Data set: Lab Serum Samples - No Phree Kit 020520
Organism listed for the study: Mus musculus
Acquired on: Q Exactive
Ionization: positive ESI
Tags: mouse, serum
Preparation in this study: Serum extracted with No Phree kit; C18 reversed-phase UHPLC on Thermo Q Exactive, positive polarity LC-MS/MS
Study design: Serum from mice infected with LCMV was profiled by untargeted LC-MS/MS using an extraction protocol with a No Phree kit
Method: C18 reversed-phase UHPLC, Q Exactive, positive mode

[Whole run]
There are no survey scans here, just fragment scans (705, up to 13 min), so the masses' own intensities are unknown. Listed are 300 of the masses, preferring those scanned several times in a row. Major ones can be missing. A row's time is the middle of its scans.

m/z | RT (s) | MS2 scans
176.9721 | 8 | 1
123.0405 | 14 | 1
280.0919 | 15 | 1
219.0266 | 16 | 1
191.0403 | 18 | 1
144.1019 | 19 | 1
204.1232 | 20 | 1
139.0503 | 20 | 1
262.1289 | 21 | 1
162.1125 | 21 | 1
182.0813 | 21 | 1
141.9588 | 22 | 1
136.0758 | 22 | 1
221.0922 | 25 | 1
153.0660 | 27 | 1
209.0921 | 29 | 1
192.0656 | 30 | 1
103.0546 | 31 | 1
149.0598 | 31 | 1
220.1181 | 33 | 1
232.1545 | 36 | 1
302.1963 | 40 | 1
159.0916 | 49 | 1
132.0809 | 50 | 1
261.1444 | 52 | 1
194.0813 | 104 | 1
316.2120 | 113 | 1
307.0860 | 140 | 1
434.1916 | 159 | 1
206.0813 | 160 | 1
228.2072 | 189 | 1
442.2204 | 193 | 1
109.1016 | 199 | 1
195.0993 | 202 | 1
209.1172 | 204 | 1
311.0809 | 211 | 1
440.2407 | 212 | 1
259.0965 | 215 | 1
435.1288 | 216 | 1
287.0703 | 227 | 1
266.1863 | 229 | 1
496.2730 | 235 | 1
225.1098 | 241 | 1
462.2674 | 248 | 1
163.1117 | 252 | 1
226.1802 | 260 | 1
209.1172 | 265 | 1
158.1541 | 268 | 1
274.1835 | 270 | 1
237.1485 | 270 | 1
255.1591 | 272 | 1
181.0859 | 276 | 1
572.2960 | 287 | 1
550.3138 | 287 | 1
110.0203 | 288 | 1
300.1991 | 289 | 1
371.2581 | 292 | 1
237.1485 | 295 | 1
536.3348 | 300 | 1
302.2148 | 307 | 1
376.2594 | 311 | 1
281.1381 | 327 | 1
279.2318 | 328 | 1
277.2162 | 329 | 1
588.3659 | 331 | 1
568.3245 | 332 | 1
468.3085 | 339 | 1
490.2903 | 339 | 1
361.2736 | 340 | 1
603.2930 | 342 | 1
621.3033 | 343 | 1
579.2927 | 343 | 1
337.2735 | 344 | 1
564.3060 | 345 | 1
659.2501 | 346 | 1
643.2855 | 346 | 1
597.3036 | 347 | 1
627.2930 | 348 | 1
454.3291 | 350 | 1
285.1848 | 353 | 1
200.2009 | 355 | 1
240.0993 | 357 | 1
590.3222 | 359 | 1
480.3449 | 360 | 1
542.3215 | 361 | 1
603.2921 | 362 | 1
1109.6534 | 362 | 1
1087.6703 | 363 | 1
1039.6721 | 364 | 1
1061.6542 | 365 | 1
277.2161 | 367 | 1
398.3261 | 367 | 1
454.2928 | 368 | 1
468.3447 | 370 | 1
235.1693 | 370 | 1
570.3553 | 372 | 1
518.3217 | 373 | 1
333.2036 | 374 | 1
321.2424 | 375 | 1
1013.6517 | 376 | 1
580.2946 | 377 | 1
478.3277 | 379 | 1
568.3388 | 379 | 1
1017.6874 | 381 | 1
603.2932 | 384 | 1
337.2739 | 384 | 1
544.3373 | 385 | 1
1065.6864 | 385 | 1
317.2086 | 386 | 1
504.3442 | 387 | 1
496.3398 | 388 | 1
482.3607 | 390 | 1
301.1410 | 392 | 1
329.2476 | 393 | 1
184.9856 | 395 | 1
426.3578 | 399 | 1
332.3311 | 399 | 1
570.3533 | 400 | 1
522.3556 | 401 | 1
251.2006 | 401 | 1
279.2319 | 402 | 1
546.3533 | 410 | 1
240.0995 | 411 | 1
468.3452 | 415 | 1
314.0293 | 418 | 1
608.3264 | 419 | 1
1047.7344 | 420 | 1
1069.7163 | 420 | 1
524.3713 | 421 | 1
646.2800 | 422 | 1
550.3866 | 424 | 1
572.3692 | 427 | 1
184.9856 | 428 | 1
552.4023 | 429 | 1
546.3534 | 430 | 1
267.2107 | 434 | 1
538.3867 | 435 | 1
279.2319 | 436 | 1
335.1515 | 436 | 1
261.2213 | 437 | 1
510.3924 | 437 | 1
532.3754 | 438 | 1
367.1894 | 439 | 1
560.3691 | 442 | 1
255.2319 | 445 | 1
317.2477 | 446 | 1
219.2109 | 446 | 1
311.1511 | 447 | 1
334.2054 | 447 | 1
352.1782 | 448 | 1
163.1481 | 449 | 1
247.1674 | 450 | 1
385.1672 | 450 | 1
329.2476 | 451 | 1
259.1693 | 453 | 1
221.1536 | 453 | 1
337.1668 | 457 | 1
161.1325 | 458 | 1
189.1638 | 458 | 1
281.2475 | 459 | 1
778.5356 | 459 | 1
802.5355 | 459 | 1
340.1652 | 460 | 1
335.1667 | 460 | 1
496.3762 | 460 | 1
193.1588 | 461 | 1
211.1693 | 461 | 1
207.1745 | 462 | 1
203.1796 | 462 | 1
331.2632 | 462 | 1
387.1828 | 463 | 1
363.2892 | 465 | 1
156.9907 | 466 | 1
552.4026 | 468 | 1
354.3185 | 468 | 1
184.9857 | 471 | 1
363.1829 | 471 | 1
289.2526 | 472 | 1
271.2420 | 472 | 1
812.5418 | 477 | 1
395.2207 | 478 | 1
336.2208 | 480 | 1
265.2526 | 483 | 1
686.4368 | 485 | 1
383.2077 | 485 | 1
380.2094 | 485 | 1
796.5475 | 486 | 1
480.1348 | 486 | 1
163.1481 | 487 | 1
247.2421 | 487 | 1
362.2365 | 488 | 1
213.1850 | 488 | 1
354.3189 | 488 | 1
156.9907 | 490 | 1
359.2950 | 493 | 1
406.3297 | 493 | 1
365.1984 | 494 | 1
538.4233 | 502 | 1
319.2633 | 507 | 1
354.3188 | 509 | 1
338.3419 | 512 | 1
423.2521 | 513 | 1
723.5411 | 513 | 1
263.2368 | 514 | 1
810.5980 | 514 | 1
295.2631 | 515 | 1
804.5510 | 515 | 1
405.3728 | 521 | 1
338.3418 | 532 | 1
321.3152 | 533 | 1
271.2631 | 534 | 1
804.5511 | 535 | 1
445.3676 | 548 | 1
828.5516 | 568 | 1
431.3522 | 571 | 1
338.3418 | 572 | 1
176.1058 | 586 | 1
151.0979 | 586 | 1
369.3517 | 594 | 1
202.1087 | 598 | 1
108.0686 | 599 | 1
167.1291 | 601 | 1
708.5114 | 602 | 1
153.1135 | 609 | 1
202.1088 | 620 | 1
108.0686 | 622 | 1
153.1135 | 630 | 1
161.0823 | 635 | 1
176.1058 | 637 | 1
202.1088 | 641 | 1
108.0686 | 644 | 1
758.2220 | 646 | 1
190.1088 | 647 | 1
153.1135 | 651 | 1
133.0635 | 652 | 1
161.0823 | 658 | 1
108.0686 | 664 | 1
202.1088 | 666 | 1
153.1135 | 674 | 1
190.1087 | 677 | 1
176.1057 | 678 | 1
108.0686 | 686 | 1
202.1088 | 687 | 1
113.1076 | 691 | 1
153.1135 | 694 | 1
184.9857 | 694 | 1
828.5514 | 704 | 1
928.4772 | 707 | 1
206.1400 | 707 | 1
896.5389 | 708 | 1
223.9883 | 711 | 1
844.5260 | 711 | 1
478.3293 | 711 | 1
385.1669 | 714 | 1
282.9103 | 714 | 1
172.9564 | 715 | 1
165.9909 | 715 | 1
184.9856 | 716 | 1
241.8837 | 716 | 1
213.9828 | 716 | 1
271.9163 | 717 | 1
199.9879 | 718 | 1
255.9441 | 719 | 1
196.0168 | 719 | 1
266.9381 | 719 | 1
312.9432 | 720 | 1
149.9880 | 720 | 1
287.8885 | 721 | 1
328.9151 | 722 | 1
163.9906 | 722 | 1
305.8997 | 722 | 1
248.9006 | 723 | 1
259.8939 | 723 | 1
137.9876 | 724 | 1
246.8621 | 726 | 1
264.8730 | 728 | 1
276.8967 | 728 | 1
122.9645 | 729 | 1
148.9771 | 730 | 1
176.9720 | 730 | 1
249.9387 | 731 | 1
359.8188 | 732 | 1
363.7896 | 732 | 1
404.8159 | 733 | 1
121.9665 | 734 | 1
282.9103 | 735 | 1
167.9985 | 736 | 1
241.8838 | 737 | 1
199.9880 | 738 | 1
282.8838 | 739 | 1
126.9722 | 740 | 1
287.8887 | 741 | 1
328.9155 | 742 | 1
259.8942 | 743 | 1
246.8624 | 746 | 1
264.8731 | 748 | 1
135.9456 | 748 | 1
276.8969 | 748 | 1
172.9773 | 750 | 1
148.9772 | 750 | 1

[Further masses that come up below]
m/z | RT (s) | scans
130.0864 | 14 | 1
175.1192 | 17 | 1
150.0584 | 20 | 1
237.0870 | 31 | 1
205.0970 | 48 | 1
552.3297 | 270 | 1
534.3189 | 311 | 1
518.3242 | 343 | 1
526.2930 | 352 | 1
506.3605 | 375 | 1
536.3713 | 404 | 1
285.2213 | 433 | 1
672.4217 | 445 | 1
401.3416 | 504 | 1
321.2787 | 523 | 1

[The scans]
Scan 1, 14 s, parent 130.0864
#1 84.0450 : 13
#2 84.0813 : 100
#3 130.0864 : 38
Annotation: Tentatively Pipecolic acid, O=C(O)C1CCCCN1 (C6H11NO2, [M+H]+). (p = 0.69).
Possible structures for C6H11NO2 [M+H]+ (probability):
- Pipecolic acid, O=C(O)C1CCCCN1, p=0.69
- none of these, p=0.31
Peak assignments:
- 84.0450: C4H6NO+ (loss of C2H6O)
- 84.0813: C5H10N+ (loss of CH2O2)
- 130.0864: C6H12NO2+ precursor

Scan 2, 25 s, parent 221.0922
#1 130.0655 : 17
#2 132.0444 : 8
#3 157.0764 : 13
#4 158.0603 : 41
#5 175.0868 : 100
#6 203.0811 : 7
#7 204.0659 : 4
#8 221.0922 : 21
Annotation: Tentatively Oxindolylalanine, NC(CC1C(=O)Nc2ccccc21)C(=O)O (C11H12N2O3, [M+H]+). (p = 0.64).
Possible structures for C11H12N2O3 [M+H]+ (probability):
- Oxindolylalanine, NC(CC1C(=O)Nc2ccccc21)C(=O)O, p=0.64
- O=C(O)C1CC2c3ccccc3NOC2N1, p=0.04
- 2-(3-amino-2-oxo-3,4-dihydro-1H-quinolin-4-yl)acetic acid, NC1C(=O)Nc2ccccc2C1CC(=O)O, p=0.04
- O=C(O)C1CC2(O)c3ccccc3NC2N1, p=0.03
- none of these, p=0.25
Peak assignments:
- 130.0655: C9H8N+ (loss of C2H5NO3)
- 132.0444: C8H6NO+ (loss of C3H7NO2)
- 157.0764: C10H9N2+ (loss of CH2O2 + H2O)
- 158.0603: C10H8NO+ (loss of CH5NO2)
- 175.0868: C10H11N2O+ (loss of CH2O2)
- 204.0659: C11H10NO3+ (loss of NH3)
- 221.0922: C11H13N2O3+ precursor

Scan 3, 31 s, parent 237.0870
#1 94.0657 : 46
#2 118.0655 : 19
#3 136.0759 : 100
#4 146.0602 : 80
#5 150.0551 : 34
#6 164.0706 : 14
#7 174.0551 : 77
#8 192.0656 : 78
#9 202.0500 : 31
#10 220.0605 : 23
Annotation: Neutral formula C11H12N2O4 ([M+H]+); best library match Formylkynurenine, SMILES NC(CC(=O)c1ccccc1NC=O)C(=O)O.
Peak assignments:
- 94.0657: C6H8N+
- 118.0655: C8H8N+
- 136.0759: C8H10NO+
- 146.0602: C9H8NO+ (loss of C2H5NO3)
- 150.0551: C8H8NO2+ (loss of C3H5NO2)
- 164.0706: C9H10NO2+ (loss of C2H3NO2)
- 174.0551: C10H8NO2+ (loss of CH5NO2)
- 192.0656: C10H10NO3+ (loss of CH3NO)
- 202.0500: C11H8NO3+ (loss of H2O + NH3)
- 220.0605: C11H10NO4+ (loss of NH3)

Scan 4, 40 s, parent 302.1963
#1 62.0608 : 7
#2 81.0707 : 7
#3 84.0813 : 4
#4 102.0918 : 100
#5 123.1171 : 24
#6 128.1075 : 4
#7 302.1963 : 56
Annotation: Tentatively CC1(C)CC(OC(=O)CCC(=O)O)CC(C)(C)N1CCO (C15H27NO5, [M+H]+). (p = 0.65).
Possible structures for C15H27NO5 [M+H]+ (probability):
- CC1(C)CC(OC(=O)CCC(=O)O)CC(C)(C)N1CCO, p=0.65
- CC1(C)CC(O)CC(C)(C)N1CCOC(=O)CCC(=O)O, p=0.05
- CCON1C(C)(C)CC(OC(=O)CCC(=O)O)CC1(C)C, p=0.04
- CC(O)N1C(C)(C)CC(OC(=O)CCC(=O)O)CC1(C)C, p=0.03
- none of these, p=0.23
Peak assignments:
- 62.0608: C2H8NO+
- 81.0707: C6H9+
- 102.0918: C5H12NO+
- 123.1171: C9H15+
- 302.1963: C15H28NO5+ precursor

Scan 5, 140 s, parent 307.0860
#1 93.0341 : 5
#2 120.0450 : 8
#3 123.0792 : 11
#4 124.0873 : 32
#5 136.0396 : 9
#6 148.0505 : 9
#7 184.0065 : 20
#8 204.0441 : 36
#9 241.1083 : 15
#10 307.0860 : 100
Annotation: [M+H]+ of C13H14N4O3S, probably Cc1cc(C)nc(NS(=O)(=O)c2ccc(NC=O)cc2)n1. (p = 0.73).
Possible structures for C13H14N4O3S [M+H]+ (probability):
- Cc1cc(C)nc(NS(=O)(=O)c2ccc(NC=O)cc2)n1, p=0.73
- none of these, p=0.27
Peak assignments:
- 93.0341: C6H5O+
- 120.0450: C7H6NO+
- 123.0792: C6H9N3+•
- 124.0873: C6H10N3+
- 136.0396: C7H6NO2+
- 148.0505: C7H6N3O+
- 184.0065: C7H6NO3S+
- 204.0441: C6H10N3O3S+
- 241.1083: C13H13N4O+ (loss of H2O2S)
- 307.0860: C13H15N4O3S+ precursor

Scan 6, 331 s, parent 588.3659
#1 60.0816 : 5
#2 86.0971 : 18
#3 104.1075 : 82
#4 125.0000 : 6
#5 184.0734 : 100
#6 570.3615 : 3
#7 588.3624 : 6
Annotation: [M+H]+ of PC 22:3, C30H54NO8P. (p = 0.95).
Peak assignments:
- 60.0816: C3H10N+
- 86.0971: C5H12N+
- 104.1075: C5H14NO+
- 125.0000: C2H6O4P+
- 184.0734: C5H15NO4P+
- 588.3624: C30H55NO8P+ precursor

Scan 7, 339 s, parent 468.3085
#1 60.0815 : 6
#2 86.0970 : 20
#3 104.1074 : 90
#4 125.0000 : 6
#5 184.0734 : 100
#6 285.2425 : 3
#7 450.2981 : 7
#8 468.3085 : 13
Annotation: Fragments are those of a lysophosphatidylcholine. Mass fits LPC 14:0, C22H46NO7P, as [M+H]+.
Peak assignments:
- 60.0815: C3H10N+
- 86.0970: C5H12N+
- 104.1074: C5H14NO+
- 125.0000: C2H6O4P+
- 184.0734: C5H15NO4P+
- 468.3085: C22H47NO7P+ precursor

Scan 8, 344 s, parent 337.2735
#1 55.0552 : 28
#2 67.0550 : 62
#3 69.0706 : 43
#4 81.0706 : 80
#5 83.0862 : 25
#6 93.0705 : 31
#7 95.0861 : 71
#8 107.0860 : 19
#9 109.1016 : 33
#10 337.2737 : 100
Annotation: [M+H-H2O]+ of MG 18:2, C21H38O4. (p = 0.91).
Peak assignments:
- 55.0552: C4H7+
- 67.0550: C5H7+
- 69.0706: C5H9+
- 81.0706: C6H9+
- 83.0862: C6H11+
- 93.0705: C7H9+
- 95.0861: C7H11+
- 107.0860: C8H11+
- 109.1016: C8H13+
- 337.2737: C21H37O3+ precursor

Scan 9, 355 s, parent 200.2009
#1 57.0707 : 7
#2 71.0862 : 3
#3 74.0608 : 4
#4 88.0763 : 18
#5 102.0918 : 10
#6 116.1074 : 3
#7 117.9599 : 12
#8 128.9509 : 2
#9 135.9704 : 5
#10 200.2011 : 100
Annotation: Likely Dodecanamide, CCCCCCCCCCCC(N)=O or a close isomer (C12H25NO, [M+H]+). (p = 0.79).
Peak assignments:
- 57.0707: C4H9+
- 71.0862: C5H11+
- 74.0608: C3H8NO+
- 88.0763: C4H10NO+
- 102.0918: C5H12NO+ (loss of C7H14)
- 116.1074: C6H14NO+ (loss of C6H12)
- 200.2011: C12H26NO+ precursor

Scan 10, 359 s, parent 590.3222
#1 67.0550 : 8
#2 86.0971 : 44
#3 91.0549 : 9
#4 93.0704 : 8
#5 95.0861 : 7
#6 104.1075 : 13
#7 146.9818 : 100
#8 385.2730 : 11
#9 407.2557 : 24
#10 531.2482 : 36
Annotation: A weak lead: LPC 22:6, C30H50NO7P, [M+Na]+. (p = 0.60).
Peak assignments:
- 67.0550: C5H7+
- 86.0971: C5H12N+
- 91.0549: C7H7+
- 93.0704: C7H9+
- 95.0861: C7H11+
- 104.1075: C5H14NO+
- 146.9818: C2H5NaO4P+
- 407.2557: C18H41NaO6P+

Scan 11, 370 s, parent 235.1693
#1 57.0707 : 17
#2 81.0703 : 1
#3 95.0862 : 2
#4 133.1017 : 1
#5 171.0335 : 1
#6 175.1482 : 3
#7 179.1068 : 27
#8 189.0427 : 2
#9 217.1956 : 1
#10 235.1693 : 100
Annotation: [M+H]+ of C15H22O2, probably 3,5-Ditert-butyl-4-hydroxybenzaldehyde, CC(C)(C)c1cc(C=O)cc(C(C)(C)C)c1O. (p = 0.85).
Possible structures for C15H22O2 [M+H]+ (probability):
- 3,5-Ditert-butyl-4-hydroxybenzaldehyde, CC(C)(C)c1cc(C=O)cc(C(C)(C)C)c1O, p=0.85
- 3,5-Di-tert-butylsalicylaldehyde, CC(C)(C)c1cc(C=O)c(O)c(C(C)(C)C)c1, p=0.06
- none of these, p=0.09
Peak assignments:
- 57.0707: C4H9+
- 81.0703: C6H9+
- 95.0862: C7H11+
- 133.1017: C10H13+
- 175.1482: C13H19+ (loss of C2H4O2)
- 179.1068: C11H15O2+ (loss of C4H8)
- 235.1693: C15H23O2+ precursor

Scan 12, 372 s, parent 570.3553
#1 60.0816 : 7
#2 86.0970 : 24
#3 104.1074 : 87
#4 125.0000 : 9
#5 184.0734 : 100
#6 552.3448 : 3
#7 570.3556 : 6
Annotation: LPC 22:5, C30H52NO7P, [M+H]+; lysophosphatidylcholine by its class-specific fragments.
Peak assignments:
- 60.0816: C3H10N+
- 86.0970: C5H12N+
- 104.1074: C5H14NO+
- 125.0000: C2H6O4P+
- 184.0734: C5H15NO4P+
- 570.3556: C30H53NO7P+ precursor

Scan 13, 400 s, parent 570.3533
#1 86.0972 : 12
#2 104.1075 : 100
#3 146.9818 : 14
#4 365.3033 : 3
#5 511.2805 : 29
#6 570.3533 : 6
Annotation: A weak lead: LPC 20:2, C28H54NO7P, [M+Na]+. (p = 0.54).
Peak assignments:
- 86.0972: C5H12N+
- 104.1075: C5H14NO+
- 146.9818: C2H5NaO4P+
- 511.2805: C25H45NaO7P+ (loss of C3H9N)
- 570.3533: C28H54NNaO7P+ precursor

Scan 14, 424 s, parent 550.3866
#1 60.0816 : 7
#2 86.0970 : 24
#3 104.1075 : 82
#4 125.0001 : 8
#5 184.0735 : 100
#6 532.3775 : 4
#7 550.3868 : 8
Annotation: LPC 20:1, C28H56NO7P, [M+H]+; lysophosphatidylcholine by its class-specific fragments.
Peak assignments:
- 60.0816: C3H10N+
- 86.0970: C5H12N+
- 104.1075: C5H14NO+
- 125.0001: C2H6O4P+
- 184.0735: C5H15NO4P+
- 550.3868: C28H57NO7P+ precursor

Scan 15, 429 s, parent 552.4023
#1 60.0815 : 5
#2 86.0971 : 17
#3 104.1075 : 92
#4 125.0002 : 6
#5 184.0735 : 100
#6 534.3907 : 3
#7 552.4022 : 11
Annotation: Level 3: LPC 20:0 | C28H58NO7P | [M+H]+.
Peak assignments:
- 60.0815: C3H10N+
- 86.0971: C5H12N+
- 104.1075: C5H14NO+
- 125.0002: C2H6O4P+
- 184.0735: C5H15NO4P+
- 552.4022: C28H59NO7P+ precursor

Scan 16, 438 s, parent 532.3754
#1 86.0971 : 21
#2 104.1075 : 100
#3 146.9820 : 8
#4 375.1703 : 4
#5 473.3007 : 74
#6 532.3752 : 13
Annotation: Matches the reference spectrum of LPC O-18:0: C26H56NO6P, ion [M+Na]+.
Peak assignments:
- 86.0971: C5H12N+
- 104.1075: C5H14NO+
- 146.9820: C2H5NaO4P+
- 473.3007: C23H47NaO6P+ (loss of C3H9N)
- 532.3752: C26H56NNaO6P+ precursor

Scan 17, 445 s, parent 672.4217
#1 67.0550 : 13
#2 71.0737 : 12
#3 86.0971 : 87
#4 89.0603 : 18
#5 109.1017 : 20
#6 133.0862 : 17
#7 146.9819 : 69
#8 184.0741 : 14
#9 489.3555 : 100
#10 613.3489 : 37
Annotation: A weak lead: PC 25:1;O, C33H64NO9P, [M+Na]+. (p = 0.63).
Peak assignments:
- 67.0550: C5H7+
- 86.0971: C5H12N+
- 109.1017: C8H13+
- 146.9819: C2H5NaO4P+
- 489.3555: C28H50NaO5+
- 613.3489: C30H55NaO9P+ (loss of C3H9N)

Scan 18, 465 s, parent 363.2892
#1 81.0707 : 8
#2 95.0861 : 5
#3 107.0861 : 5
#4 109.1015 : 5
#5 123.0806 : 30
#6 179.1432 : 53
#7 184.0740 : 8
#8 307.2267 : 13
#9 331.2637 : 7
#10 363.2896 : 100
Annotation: Tentatively methyl 11-(3,4-dimethyl-5-pentylfuran-2-yl)undec-10-enoate, CCCCCc1oc(C=CCCCCCCCCC(=O)OC)c(C)c1C or a related isomer (C23H38O3, [M+H]+). (p = 0.55).
Peak assignments:
- 81.0707: C6H9+
- 95.0861: C7H11+
- 107.0861: C8H11+
- 109.1015: C8H13+
- 123.0806: C8H11O+
- 179.1432: C12H19O+
- 331.2637: C22H35O2+ (loss of CH4O)
- 363.2896: C23H39O3+ precursor

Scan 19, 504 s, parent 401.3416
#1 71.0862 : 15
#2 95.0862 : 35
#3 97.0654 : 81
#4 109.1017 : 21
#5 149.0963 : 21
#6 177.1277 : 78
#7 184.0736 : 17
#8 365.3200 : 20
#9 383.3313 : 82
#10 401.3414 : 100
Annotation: Level 3: C27H44O2 | [M+H]+ | 7-alpha-hydroxy-4-cholesten-3-one or isomer | CC(C)CCCC(C)C1CCC2C3C(O)CC4=CC(=O)CCC4(C)C3CCC12C Ambiguous: 7alpha-Hydroxy-4-cholesten-3-one (CC(C)CCCC(C)C1CCC2C3C(O)C=C4CC(=O)CCC4(C)C3CCC12C) fits too.
Peak assignments:
- 71.0862: C5H11+
- 95.0862: C7H11+
- 97.0654: C6H9O+
- 109.1017: C8H13+
- 149.0963: C10H13O+
- 177.1277: C12H17O+
- 383.3313: C27H43O+ (loss of H2O)
- 401.3414: C27H45O2+ precursor

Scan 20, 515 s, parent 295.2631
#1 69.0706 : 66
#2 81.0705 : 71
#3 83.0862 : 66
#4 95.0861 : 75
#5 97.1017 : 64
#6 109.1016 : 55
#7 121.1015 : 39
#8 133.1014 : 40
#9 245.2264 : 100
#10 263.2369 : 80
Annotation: A weak lead: FA 18:1;O methyl ester, C19H36O3, [M+H-H2O]+. (p = 0.66).
Peak assignments:
- 69.0706: C5H9+
- 81.0705: C6H9+
- 83.0862: C6H11+
- 95.0861: C7H11+
- 97.1017: C7H13+
- 109.1016: C8H13+
- 121.1015: C9H13+
- 133.1014: C10H13+
- 245.2264: C18H29+
- 263.2369: C18H31O+ (loss of CH4O)

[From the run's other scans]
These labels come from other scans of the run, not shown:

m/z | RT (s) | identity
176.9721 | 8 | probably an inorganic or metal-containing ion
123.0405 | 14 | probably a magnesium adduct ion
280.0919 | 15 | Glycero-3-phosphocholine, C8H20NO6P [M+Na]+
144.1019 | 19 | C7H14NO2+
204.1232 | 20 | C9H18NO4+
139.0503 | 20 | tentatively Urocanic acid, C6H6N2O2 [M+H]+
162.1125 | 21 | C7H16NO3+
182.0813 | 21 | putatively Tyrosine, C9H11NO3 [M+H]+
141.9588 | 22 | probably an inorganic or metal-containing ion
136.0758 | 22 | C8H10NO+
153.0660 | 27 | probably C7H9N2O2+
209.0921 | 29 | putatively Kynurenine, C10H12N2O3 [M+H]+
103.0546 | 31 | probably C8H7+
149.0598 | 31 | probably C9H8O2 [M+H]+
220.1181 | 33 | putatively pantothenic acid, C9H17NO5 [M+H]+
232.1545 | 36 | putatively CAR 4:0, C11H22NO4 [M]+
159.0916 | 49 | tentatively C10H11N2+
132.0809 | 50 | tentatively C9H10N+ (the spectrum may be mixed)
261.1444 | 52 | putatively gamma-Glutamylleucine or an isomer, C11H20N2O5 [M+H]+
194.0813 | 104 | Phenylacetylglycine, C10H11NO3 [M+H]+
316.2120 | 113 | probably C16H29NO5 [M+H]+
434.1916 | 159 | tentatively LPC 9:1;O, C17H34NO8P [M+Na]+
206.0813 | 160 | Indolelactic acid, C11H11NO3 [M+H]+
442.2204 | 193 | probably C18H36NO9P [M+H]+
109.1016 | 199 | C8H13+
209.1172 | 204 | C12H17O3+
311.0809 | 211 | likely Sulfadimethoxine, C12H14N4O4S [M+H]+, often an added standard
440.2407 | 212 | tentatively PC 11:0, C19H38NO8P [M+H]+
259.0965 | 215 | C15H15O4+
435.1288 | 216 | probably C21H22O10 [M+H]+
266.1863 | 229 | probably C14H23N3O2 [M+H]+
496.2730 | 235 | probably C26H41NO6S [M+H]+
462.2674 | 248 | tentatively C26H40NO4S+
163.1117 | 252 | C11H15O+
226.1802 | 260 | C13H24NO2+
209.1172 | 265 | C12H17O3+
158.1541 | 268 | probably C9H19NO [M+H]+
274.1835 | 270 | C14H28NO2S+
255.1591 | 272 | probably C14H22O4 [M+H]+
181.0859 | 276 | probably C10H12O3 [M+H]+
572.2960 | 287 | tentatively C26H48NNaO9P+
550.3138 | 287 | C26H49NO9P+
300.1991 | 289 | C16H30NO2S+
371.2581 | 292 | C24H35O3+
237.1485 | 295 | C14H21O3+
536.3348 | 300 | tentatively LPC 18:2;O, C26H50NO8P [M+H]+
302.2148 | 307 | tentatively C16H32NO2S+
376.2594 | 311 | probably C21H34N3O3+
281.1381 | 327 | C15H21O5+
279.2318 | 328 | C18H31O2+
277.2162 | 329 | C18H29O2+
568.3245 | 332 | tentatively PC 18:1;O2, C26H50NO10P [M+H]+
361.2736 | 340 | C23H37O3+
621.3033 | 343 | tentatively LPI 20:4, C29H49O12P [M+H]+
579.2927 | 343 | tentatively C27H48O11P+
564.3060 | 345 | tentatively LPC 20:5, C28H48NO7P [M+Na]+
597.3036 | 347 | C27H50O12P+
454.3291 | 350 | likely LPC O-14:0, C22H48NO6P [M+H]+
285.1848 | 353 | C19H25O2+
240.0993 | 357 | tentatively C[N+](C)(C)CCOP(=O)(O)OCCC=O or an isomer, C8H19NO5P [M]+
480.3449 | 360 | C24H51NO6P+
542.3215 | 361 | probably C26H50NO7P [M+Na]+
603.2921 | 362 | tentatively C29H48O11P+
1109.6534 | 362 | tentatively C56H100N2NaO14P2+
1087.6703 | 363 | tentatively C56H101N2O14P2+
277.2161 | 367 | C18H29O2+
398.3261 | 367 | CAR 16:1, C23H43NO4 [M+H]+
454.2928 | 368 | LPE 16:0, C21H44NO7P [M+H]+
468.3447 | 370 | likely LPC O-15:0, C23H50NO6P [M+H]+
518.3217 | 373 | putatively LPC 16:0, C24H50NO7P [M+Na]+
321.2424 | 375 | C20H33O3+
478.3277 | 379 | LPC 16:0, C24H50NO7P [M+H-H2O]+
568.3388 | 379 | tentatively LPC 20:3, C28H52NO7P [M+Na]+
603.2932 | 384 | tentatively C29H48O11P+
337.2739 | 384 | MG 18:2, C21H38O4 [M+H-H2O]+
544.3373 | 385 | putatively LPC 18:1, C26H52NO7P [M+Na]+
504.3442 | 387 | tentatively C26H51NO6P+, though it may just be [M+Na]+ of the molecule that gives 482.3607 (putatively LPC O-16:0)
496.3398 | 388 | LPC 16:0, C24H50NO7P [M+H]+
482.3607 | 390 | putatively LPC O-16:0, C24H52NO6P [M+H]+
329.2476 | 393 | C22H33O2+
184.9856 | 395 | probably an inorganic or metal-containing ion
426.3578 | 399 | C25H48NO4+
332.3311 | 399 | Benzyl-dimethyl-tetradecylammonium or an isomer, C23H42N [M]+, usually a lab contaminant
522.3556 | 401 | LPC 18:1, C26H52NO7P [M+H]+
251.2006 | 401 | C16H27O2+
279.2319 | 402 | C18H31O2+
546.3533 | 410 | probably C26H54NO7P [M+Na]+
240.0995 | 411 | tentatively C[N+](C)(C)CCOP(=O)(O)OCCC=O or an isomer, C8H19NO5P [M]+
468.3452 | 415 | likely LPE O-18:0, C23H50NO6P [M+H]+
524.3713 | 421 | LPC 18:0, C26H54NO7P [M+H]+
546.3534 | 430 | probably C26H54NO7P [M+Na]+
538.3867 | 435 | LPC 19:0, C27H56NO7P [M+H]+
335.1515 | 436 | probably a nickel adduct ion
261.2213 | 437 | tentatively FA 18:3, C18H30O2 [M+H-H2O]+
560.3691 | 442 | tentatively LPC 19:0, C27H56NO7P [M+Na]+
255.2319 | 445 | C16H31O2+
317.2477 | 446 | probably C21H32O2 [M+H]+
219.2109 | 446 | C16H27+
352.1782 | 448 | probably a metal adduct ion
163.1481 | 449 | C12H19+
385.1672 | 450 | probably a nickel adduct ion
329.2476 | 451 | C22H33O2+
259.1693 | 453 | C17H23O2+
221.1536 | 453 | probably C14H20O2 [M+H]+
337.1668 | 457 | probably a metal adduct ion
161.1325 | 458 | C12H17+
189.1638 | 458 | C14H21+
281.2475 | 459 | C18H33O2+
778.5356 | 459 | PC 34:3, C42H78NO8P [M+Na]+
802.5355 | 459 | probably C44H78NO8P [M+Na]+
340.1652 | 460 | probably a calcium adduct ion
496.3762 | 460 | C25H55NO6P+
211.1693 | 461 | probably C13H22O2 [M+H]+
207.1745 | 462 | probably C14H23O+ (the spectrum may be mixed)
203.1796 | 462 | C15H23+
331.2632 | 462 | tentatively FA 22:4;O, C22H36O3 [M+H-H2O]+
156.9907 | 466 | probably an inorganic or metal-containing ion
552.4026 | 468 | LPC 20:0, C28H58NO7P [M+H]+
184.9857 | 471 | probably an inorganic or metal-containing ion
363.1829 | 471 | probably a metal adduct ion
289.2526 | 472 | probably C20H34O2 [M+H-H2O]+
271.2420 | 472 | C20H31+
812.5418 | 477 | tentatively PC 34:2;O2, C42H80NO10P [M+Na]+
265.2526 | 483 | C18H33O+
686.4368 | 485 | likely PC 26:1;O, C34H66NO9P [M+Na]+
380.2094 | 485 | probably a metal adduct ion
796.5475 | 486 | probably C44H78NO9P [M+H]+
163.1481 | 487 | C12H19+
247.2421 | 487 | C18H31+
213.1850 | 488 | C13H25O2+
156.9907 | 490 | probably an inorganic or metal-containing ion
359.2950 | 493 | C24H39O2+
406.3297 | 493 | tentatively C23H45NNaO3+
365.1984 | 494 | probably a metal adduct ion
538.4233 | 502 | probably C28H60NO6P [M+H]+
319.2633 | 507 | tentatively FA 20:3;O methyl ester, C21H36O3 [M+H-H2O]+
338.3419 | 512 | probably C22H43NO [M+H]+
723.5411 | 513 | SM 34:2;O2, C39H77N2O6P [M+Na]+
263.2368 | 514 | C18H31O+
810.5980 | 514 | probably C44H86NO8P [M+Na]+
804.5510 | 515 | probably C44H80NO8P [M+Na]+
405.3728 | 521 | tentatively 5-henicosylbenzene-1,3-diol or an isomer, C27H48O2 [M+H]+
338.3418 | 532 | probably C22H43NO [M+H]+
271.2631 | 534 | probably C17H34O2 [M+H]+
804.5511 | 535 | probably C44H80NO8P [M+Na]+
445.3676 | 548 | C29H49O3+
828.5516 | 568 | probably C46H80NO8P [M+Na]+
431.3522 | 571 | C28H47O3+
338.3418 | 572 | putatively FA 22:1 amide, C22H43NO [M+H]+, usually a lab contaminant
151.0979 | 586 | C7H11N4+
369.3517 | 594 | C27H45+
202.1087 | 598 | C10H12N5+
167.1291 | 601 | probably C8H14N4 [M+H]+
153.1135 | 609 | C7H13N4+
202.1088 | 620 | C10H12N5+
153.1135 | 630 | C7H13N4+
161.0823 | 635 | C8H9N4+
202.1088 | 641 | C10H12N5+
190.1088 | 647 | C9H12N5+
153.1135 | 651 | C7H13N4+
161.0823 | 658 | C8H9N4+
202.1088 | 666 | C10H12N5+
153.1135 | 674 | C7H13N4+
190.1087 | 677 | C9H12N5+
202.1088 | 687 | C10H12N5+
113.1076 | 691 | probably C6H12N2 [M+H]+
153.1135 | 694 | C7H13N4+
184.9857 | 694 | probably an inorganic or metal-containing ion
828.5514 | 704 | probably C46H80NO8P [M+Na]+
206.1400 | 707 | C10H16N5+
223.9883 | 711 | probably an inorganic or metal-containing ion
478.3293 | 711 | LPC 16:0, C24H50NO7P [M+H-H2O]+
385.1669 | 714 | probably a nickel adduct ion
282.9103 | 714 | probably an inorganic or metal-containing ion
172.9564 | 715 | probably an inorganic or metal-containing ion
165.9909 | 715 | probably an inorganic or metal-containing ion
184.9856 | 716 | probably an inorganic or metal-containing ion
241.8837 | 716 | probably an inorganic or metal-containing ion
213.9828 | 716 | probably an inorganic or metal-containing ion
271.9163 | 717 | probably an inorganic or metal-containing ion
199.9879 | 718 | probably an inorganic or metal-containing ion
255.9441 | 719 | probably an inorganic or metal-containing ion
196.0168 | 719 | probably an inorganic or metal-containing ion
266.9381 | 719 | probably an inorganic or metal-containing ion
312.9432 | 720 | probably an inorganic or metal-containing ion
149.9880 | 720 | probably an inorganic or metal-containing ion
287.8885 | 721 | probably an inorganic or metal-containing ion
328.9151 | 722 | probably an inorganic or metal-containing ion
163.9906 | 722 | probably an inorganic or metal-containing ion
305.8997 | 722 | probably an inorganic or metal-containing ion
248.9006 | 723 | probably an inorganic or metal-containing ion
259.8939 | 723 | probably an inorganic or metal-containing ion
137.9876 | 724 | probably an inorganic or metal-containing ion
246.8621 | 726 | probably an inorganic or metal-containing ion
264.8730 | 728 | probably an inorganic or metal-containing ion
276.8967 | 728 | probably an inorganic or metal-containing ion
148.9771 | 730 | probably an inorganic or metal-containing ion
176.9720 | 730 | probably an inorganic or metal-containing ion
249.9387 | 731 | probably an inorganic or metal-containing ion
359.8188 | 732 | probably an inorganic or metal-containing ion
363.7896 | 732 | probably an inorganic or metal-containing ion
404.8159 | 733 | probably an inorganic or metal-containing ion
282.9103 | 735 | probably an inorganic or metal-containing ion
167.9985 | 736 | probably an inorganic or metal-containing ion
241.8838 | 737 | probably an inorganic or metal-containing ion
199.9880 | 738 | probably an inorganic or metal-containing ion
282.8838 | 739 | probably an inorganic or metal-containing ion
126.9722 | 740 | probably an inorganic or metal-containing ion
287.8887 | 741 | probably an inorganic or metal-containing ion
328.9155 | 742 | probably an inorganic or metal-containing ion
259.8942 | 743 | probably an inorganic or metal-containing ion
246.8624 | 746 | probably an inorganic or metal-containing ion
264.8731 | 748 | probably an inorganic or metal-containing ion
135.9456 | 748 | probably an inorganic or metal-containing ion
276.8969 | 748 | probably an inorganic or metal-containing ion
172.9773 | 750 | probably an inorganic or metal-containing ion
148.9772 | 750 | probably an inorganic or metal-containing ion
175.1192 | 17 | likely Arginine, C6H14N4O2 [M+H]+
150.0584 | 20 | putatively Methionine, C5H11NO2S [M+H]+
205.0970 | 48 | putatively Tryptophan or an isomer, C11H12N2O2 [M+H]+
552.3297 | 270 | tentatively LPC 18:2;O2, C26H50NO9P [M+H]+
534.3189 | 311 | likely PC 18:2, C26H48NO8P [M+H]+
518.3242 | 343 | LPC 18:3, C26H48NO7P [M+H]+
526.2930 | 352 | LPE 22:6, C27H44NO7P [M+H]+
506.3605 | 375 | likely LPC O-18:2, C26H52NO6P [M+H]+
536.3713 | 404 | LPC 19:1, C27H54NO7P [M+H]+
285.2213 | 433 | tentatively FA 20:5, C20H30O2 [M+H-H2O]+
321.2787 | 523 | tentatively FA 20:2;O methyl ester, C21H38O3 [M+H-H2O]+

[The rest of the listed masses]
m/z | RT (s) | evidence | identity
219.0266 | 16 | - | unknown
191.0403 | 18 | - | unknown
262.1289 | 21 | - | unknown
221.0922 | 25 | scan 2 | tentatively Oxindolylalanine, C11H12N2O3 [M+H]+
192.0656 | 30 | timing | probably [M+H-NH3]+ of the molecule that gives 209.0921 (putatively Kynurenine)
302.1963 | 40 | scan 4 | tentatively CC1(C)CC(OC(=O)CCC(=O)O)CC(C)(C)N1CCO, C15H27NO5 [M+H]+, usually a lab contaminant
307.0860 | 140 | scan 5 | likely Cc1cc(C)nc(NS(=O)(=O)c2ccc(NC=O)cc2)n1, C13H14N4O3S [M+H]+
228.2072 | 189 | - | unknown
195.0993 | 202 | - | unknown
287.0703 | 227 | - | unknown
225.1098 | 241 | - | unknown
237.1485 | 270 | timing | probably [M+H-H2O]+ of the molecule that gives 255.1591 (C14H22O4)
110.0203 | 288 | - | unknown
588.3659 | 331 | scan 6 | PC 22:3, C30H54NO8P [M+H]+
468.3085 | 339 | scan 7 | LPC 14:0, C22H46NO7P [M+H]+
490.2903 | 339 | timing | probably [M+Na]+ of the molecule that gives 468.3085 (LPC 14:0)
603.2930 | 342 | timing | probably [M+H-H2O]+ of the molecule that gives 621.3033 (tentatively LPI 20:4)
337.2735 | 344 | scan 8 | MG 18:2, C21H38O4 [M+H-H2O]+
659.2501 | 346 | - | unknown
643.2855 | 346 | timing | probably [M+Na]+ of the molecule that gives 621.3033 (tentatively LPI 20:4)
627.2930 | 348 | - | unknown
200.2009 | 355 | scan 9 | likely Dodecanamide or an isomer, C12H25NO [M+H]+, usually a lab contaminant
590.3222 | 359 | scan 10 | tentatively LPC 22:6, C30H50NO7P [M+Na]+
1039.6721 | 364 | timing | probably [2M+H]+ of the molecule that gives 542.3215 (C26H50NO7P)
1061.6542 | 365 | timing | probably [2M+Na]+ of the molecule that gives 542.3215 (C26H50NO7P)
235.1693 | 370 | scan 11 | likely 3,5-Ditert-butyl-4-hydroxybenzaldehyde, C15H22O2 [M+H]+, usually a lab contaminant
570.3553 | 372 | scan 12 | LPC 22:5, C30H52NO7P [M+H]+
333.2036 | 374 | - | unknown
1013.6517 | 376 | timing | probably [2M+Na]+ of the molecule that gives 518.3217 (putatively LPC 16:0)
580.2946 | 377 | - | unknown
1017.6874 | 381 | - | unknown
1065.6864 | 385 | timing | probably [2M+Na]+ of the molecule that gives 544.3373 (putatively LPC 18:1)
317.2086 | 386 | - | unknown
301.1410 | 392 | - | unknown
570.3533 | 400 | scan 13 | tentatively LPC 20:2, C28H54NO7P [M+Na]+
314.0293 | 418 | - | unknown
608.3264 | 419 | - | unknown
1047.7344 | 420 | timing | probably [2M+H]+ of the molecule that gives 524.3713 (LPC 18:0)
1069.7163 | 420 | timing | probably [2M+Na]+ of the molecule that gives 524.3713 (LPC 18:0)
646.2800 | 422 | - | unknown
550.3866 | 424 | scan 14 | LPC 20:1, C28H56NO7P [M+H]+
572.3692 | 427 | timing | probably [M+Na]+ of the molecule that gives 550.3866 (LPC 20:1)
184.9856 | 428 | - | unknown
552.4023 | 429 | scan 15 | LPC 20:0, C28H58NO7P [M+H]+
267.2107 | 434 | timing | probably [M+H-2H2O]+ of the molecule that gives 285.2213 (tentatively FA 20:5)
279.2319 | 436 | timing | probably [M+H]+ of the molecule that gives 261.2213 (tentatively FA 18:3)
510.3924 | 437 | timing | probably [M+H]+ of the molecule that gives 532.3754 (putatively LPC O-18:0)
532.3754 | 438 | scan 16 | putatively LPC O-18:0, C26H56NO6P [M+Na]+
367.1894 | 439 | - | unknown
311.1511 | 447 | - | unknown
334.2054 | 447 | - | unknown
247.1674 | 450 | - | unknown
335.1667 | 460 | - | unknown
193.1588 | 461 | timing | probably [M+H-H2O]+ of the molecule that gives 211.1693 (C13H22O2)
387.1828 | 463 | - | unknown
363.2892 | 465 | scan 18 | tentatively methyl 11-(3,4-dimethyl-5-pentylfuran-2-yl)undec-10-enoate or an isomer, C23H38O3 [M+H]+
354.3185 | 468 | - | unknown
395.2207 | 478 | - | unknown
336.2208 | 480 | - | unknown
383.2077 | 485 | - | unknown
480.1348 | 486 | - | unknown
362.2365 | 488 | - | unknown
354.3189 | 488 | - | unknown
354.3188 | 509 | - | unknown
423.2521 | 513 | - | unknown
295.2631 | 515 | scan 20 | tentatively FA 18:1;O methyl ester, C19H36O3 [M+H-H2O]+
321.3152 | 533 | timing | probably [M+H-NH3]+ of the molecule that gives 338.3418 (C22H43NO)
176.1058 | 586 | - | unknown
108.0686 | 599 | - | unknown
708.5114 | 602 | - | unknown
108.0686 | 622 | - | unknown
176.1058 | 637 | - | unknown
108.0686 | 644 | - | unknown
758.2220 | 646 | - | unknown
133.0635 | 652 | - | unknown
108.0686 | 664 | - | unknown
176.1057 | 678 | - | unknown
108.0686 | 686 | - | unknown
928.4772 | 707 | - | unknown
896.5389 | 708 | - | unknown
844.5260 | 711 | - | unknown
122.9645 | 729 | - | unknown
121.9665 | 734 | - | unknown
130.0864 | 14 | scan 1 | tentatively Pipecolic acid, C6H11NO2 [M+H]+
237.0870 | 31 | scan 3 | putatively Formylkynurenine, C11H12N2O4 [M+H]+
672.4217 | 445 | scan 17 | tentatively PC 25:1;O, C33H64NO9P [M+Na]+
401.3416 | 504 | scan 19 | tentatively 7-alpha-hydroxy-4-cholesten-3-one or an isomer, C27H44O2 [M+H]+

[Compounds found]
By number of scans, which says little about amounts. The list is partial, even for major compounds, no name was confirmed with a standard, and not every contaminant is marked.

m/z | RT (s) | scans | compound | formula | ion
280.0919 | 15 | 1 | Glycero-3-phosphocholine | C8H20NO6P | [M+Na]+
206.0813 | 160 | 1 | Indolelactic acid | C11H11NO3 | [M+H]+
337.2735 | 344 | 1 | MG 18:2 | C21H38O4 | [M+H-H2O]+
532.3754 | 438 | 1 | putatively LPC O-18:0 | C26H56NO6P | [M+Na]+
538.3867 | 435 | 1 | LPC 19:0 | C27H56NO7P | [M+H]+
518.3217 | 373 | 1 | putatively LPC 16:0 | C24H50NO7P | [M+Na]+
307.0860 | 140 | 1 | likely Cc1cc(C)nc(NS(=O)(=O)c2ccc(NC=O)cc2)n1 | C13H14N4O3S | [M+H]+
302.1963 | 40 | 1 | tentatively CC1(C)CC(OC(=O)CCC(=O)O)CC(C)(C)N1CCO, usually a lab contaminant | C15H27NO5 | [M+H]+
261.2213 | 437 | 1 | tentatively FA 18:3 | C18H30O2 | [M+H-H2O]+
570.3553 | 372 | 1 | LPC 22:5 | C30H52NO7P | [M+H]+
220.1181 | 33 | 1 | putatively pantothenic acid | C9H17NO5 | [M+H]+
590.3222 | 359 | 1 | tentatively LPC 22:6 | C30H50NO7P | [M+Na]+
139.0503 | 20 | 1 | tentatively Urocanic acid | C6H6N2O2 | [M+H]+
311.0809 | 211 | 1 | likely Sulfadimethoxine, often an added standard | C12H14N4O4S | [M+H]+
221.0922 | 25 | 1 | tentatively Oxindolylalanine | C11H12N2O3 | [M+H]+
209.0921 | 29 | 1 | putatively Kynurenine | C10H12N2O3 | [M+H]+
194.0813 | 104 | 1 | Phenylacetylglycine | C10H11NO3 | [M+H]+
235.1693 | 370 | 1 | likely 3,5-Ditert-butyl-4-hydroxybenzaldehyde, usually a lab contaminant | C15H22O2 | [M+H]+
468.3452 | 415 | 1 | likely LPE O-18:0 | C23H50NO6P | [M+H]+
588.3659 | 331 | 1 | PC 22:3 | C30H54NO8P | [M+H]+
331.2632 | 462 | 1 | tentatively FA 22:4;O | C22H36O3 | [M+H-H2O]+
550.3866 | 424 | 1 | LPC 20:1 | C28H56NO7P | [M+H]+
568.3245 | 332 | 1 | tentatively PC 18:1;O2 | C26H50NO10P | [M+H]+
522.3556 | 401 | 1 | LPC 18:1 | C26H52NO7P | [M+H]+
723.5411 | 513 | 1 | SM 34:2;O2 | C39H77N2O6P | [M+Na]+
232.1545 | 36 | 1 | putatively CAR 4:0 | C11H22NO4 | [M]+
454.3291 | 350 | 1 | likely LPC O-14:0 | C22H48NO6P | [M+H]+
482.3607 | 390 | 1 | putatively LPC O-16:0 | C24H52NO6P | [M+H]+
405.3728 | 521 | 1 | tentatively 5-henicosylbenzene-1,3-diol or an isomer | C27H48O2 | [M+H]+
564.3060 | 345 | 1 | tentatively LPC 20:5 | C28H48NO7P | [M+Na]+
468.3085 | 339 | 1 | LPC 14:0 | C22H46NO7P | [M+H]+
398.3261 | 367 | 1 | CAR 16:1 | C23H43NO4 | [M+H]+
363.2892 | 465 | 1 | tentatively methyl 11-(3,4-dimethyl-5-pentylfuran-2-yl)undec-10-enoate or an isomer | C23H38O3 | [M+H]+
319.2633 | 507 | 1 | tentatively FA 20:3;O methyl ester | C21H36O3 | [M+H-H2O]+
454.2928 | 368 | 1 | LPE 16:0 | C21H44NO7P | [M+H]+
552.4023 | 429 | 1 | LPC 20:0 | C28H58NO7P | [M+H]+
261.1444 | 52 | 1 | putatively gamma-Glutamylleucine or an isomer | C11H20N2O5 | [M+H]+
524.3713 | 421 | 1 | LPC 18:0 | C26H54NO7P | [M+H]+
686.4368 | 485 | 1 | likely PC 26:1;O | C34H66NO9P | [M+Na]+
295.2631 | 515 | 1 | tentatively FA 18:1;O methyl ester | C19H36O3 | [M+H-H2O]+
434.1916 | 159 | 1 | tentatively LPC 9:1;O | C17H34NO8P | [M+Na]+
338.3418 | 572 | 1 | putatively FA 22:1 amide, usually a lab contaminant | C22H43NO | [M+H]+
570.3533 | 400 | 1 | tentatively LPC 20:2 | C28H54NO7P | [M+Na]+
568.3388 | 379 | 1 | tentatively LPC 20:3 | C28H52NO7P | [M+Na]+
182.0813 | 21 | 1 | putatively Tyrosine | C9H11NO3 | [M+H]+
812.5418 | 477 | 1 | tentatively PC 34:2;O2 | C42H80NO10P | [M+Na]+
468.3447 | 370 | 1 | likely LPC O-15:0 | C23H50NO6P | [M+H]+
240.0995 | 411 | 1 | tentatively C[N+](C)(C)CCOP(=O)(O)OCCC=O or an isomer | C8H19NO5P | [M]+
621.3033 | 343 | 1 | tentatively LPI 20:4 | C29H49O12P | [M+H]+
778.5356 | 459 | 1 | PC 34:3 | C42H78NO8P | [M+Na]+
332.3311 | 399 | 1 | Benzyl-dimethyl-tetradecylammonium or an isomer, usually a lab contaminant | C23H42N | [M]+
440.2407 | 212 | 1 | tentatively PC 11:0 | C19H38NO8P | [M+H]+
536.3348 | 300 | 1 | tentatively LPC 18:2;O | C26H50NO8P | [M+H]+
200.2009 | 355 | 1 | likely Dodecanamide or an isomer, usually a lab contaminant | C12H25NO | [M+H]+
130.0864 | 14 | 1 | tentatively Pipecolic acid | C6H11NO2 | [M+H]+
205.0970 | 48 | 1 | putatively Tryptophan or an isomer | C11H12N2O2 | [M+H]+
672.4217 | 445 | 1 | tentatively PC 25:1;O | C33H64NO9P | [M+Na]+
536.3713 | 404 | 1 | LPC 19:1 | C27H54NO7P | [M+H]+
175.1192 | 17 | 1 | likely Arginine | C6H14N4O2 | [M+H]+
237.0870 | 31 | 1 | putatively Formylkynurenine | C11H12N2O4 | [M+H]+
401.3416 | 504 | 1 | tentatively 7-alpha-hydroxy-4-cholesten-3-one or an isomer | C27H44O2 | [M+H]+
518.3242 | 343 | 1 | LPC 18:3 | C26H48NO7P | [M+H]+
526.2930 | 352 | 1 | LPE 22:6 | C27H44NO7P | [M+H]+
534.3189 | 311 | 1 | likely PC 18:2 | C26H48NO8P | [M+H]+
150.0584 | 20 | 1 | putatively Methionine | C5H11NO2S | [M+H]+
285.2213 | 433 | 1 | tentatively FA 20:5 | C20H30O2 | [M+H-H2O]+
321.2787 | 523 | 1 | tentatively FA 20:2;O methyl ester | C21H38O3 | [M+H-H2O]+
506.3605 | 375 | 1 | likely LPC O-18:2 | C26H52NO6P | [M+H]+
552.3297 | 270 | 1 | tentatively LPC 18:2;O2 | C26H50NO9P | [M+H]+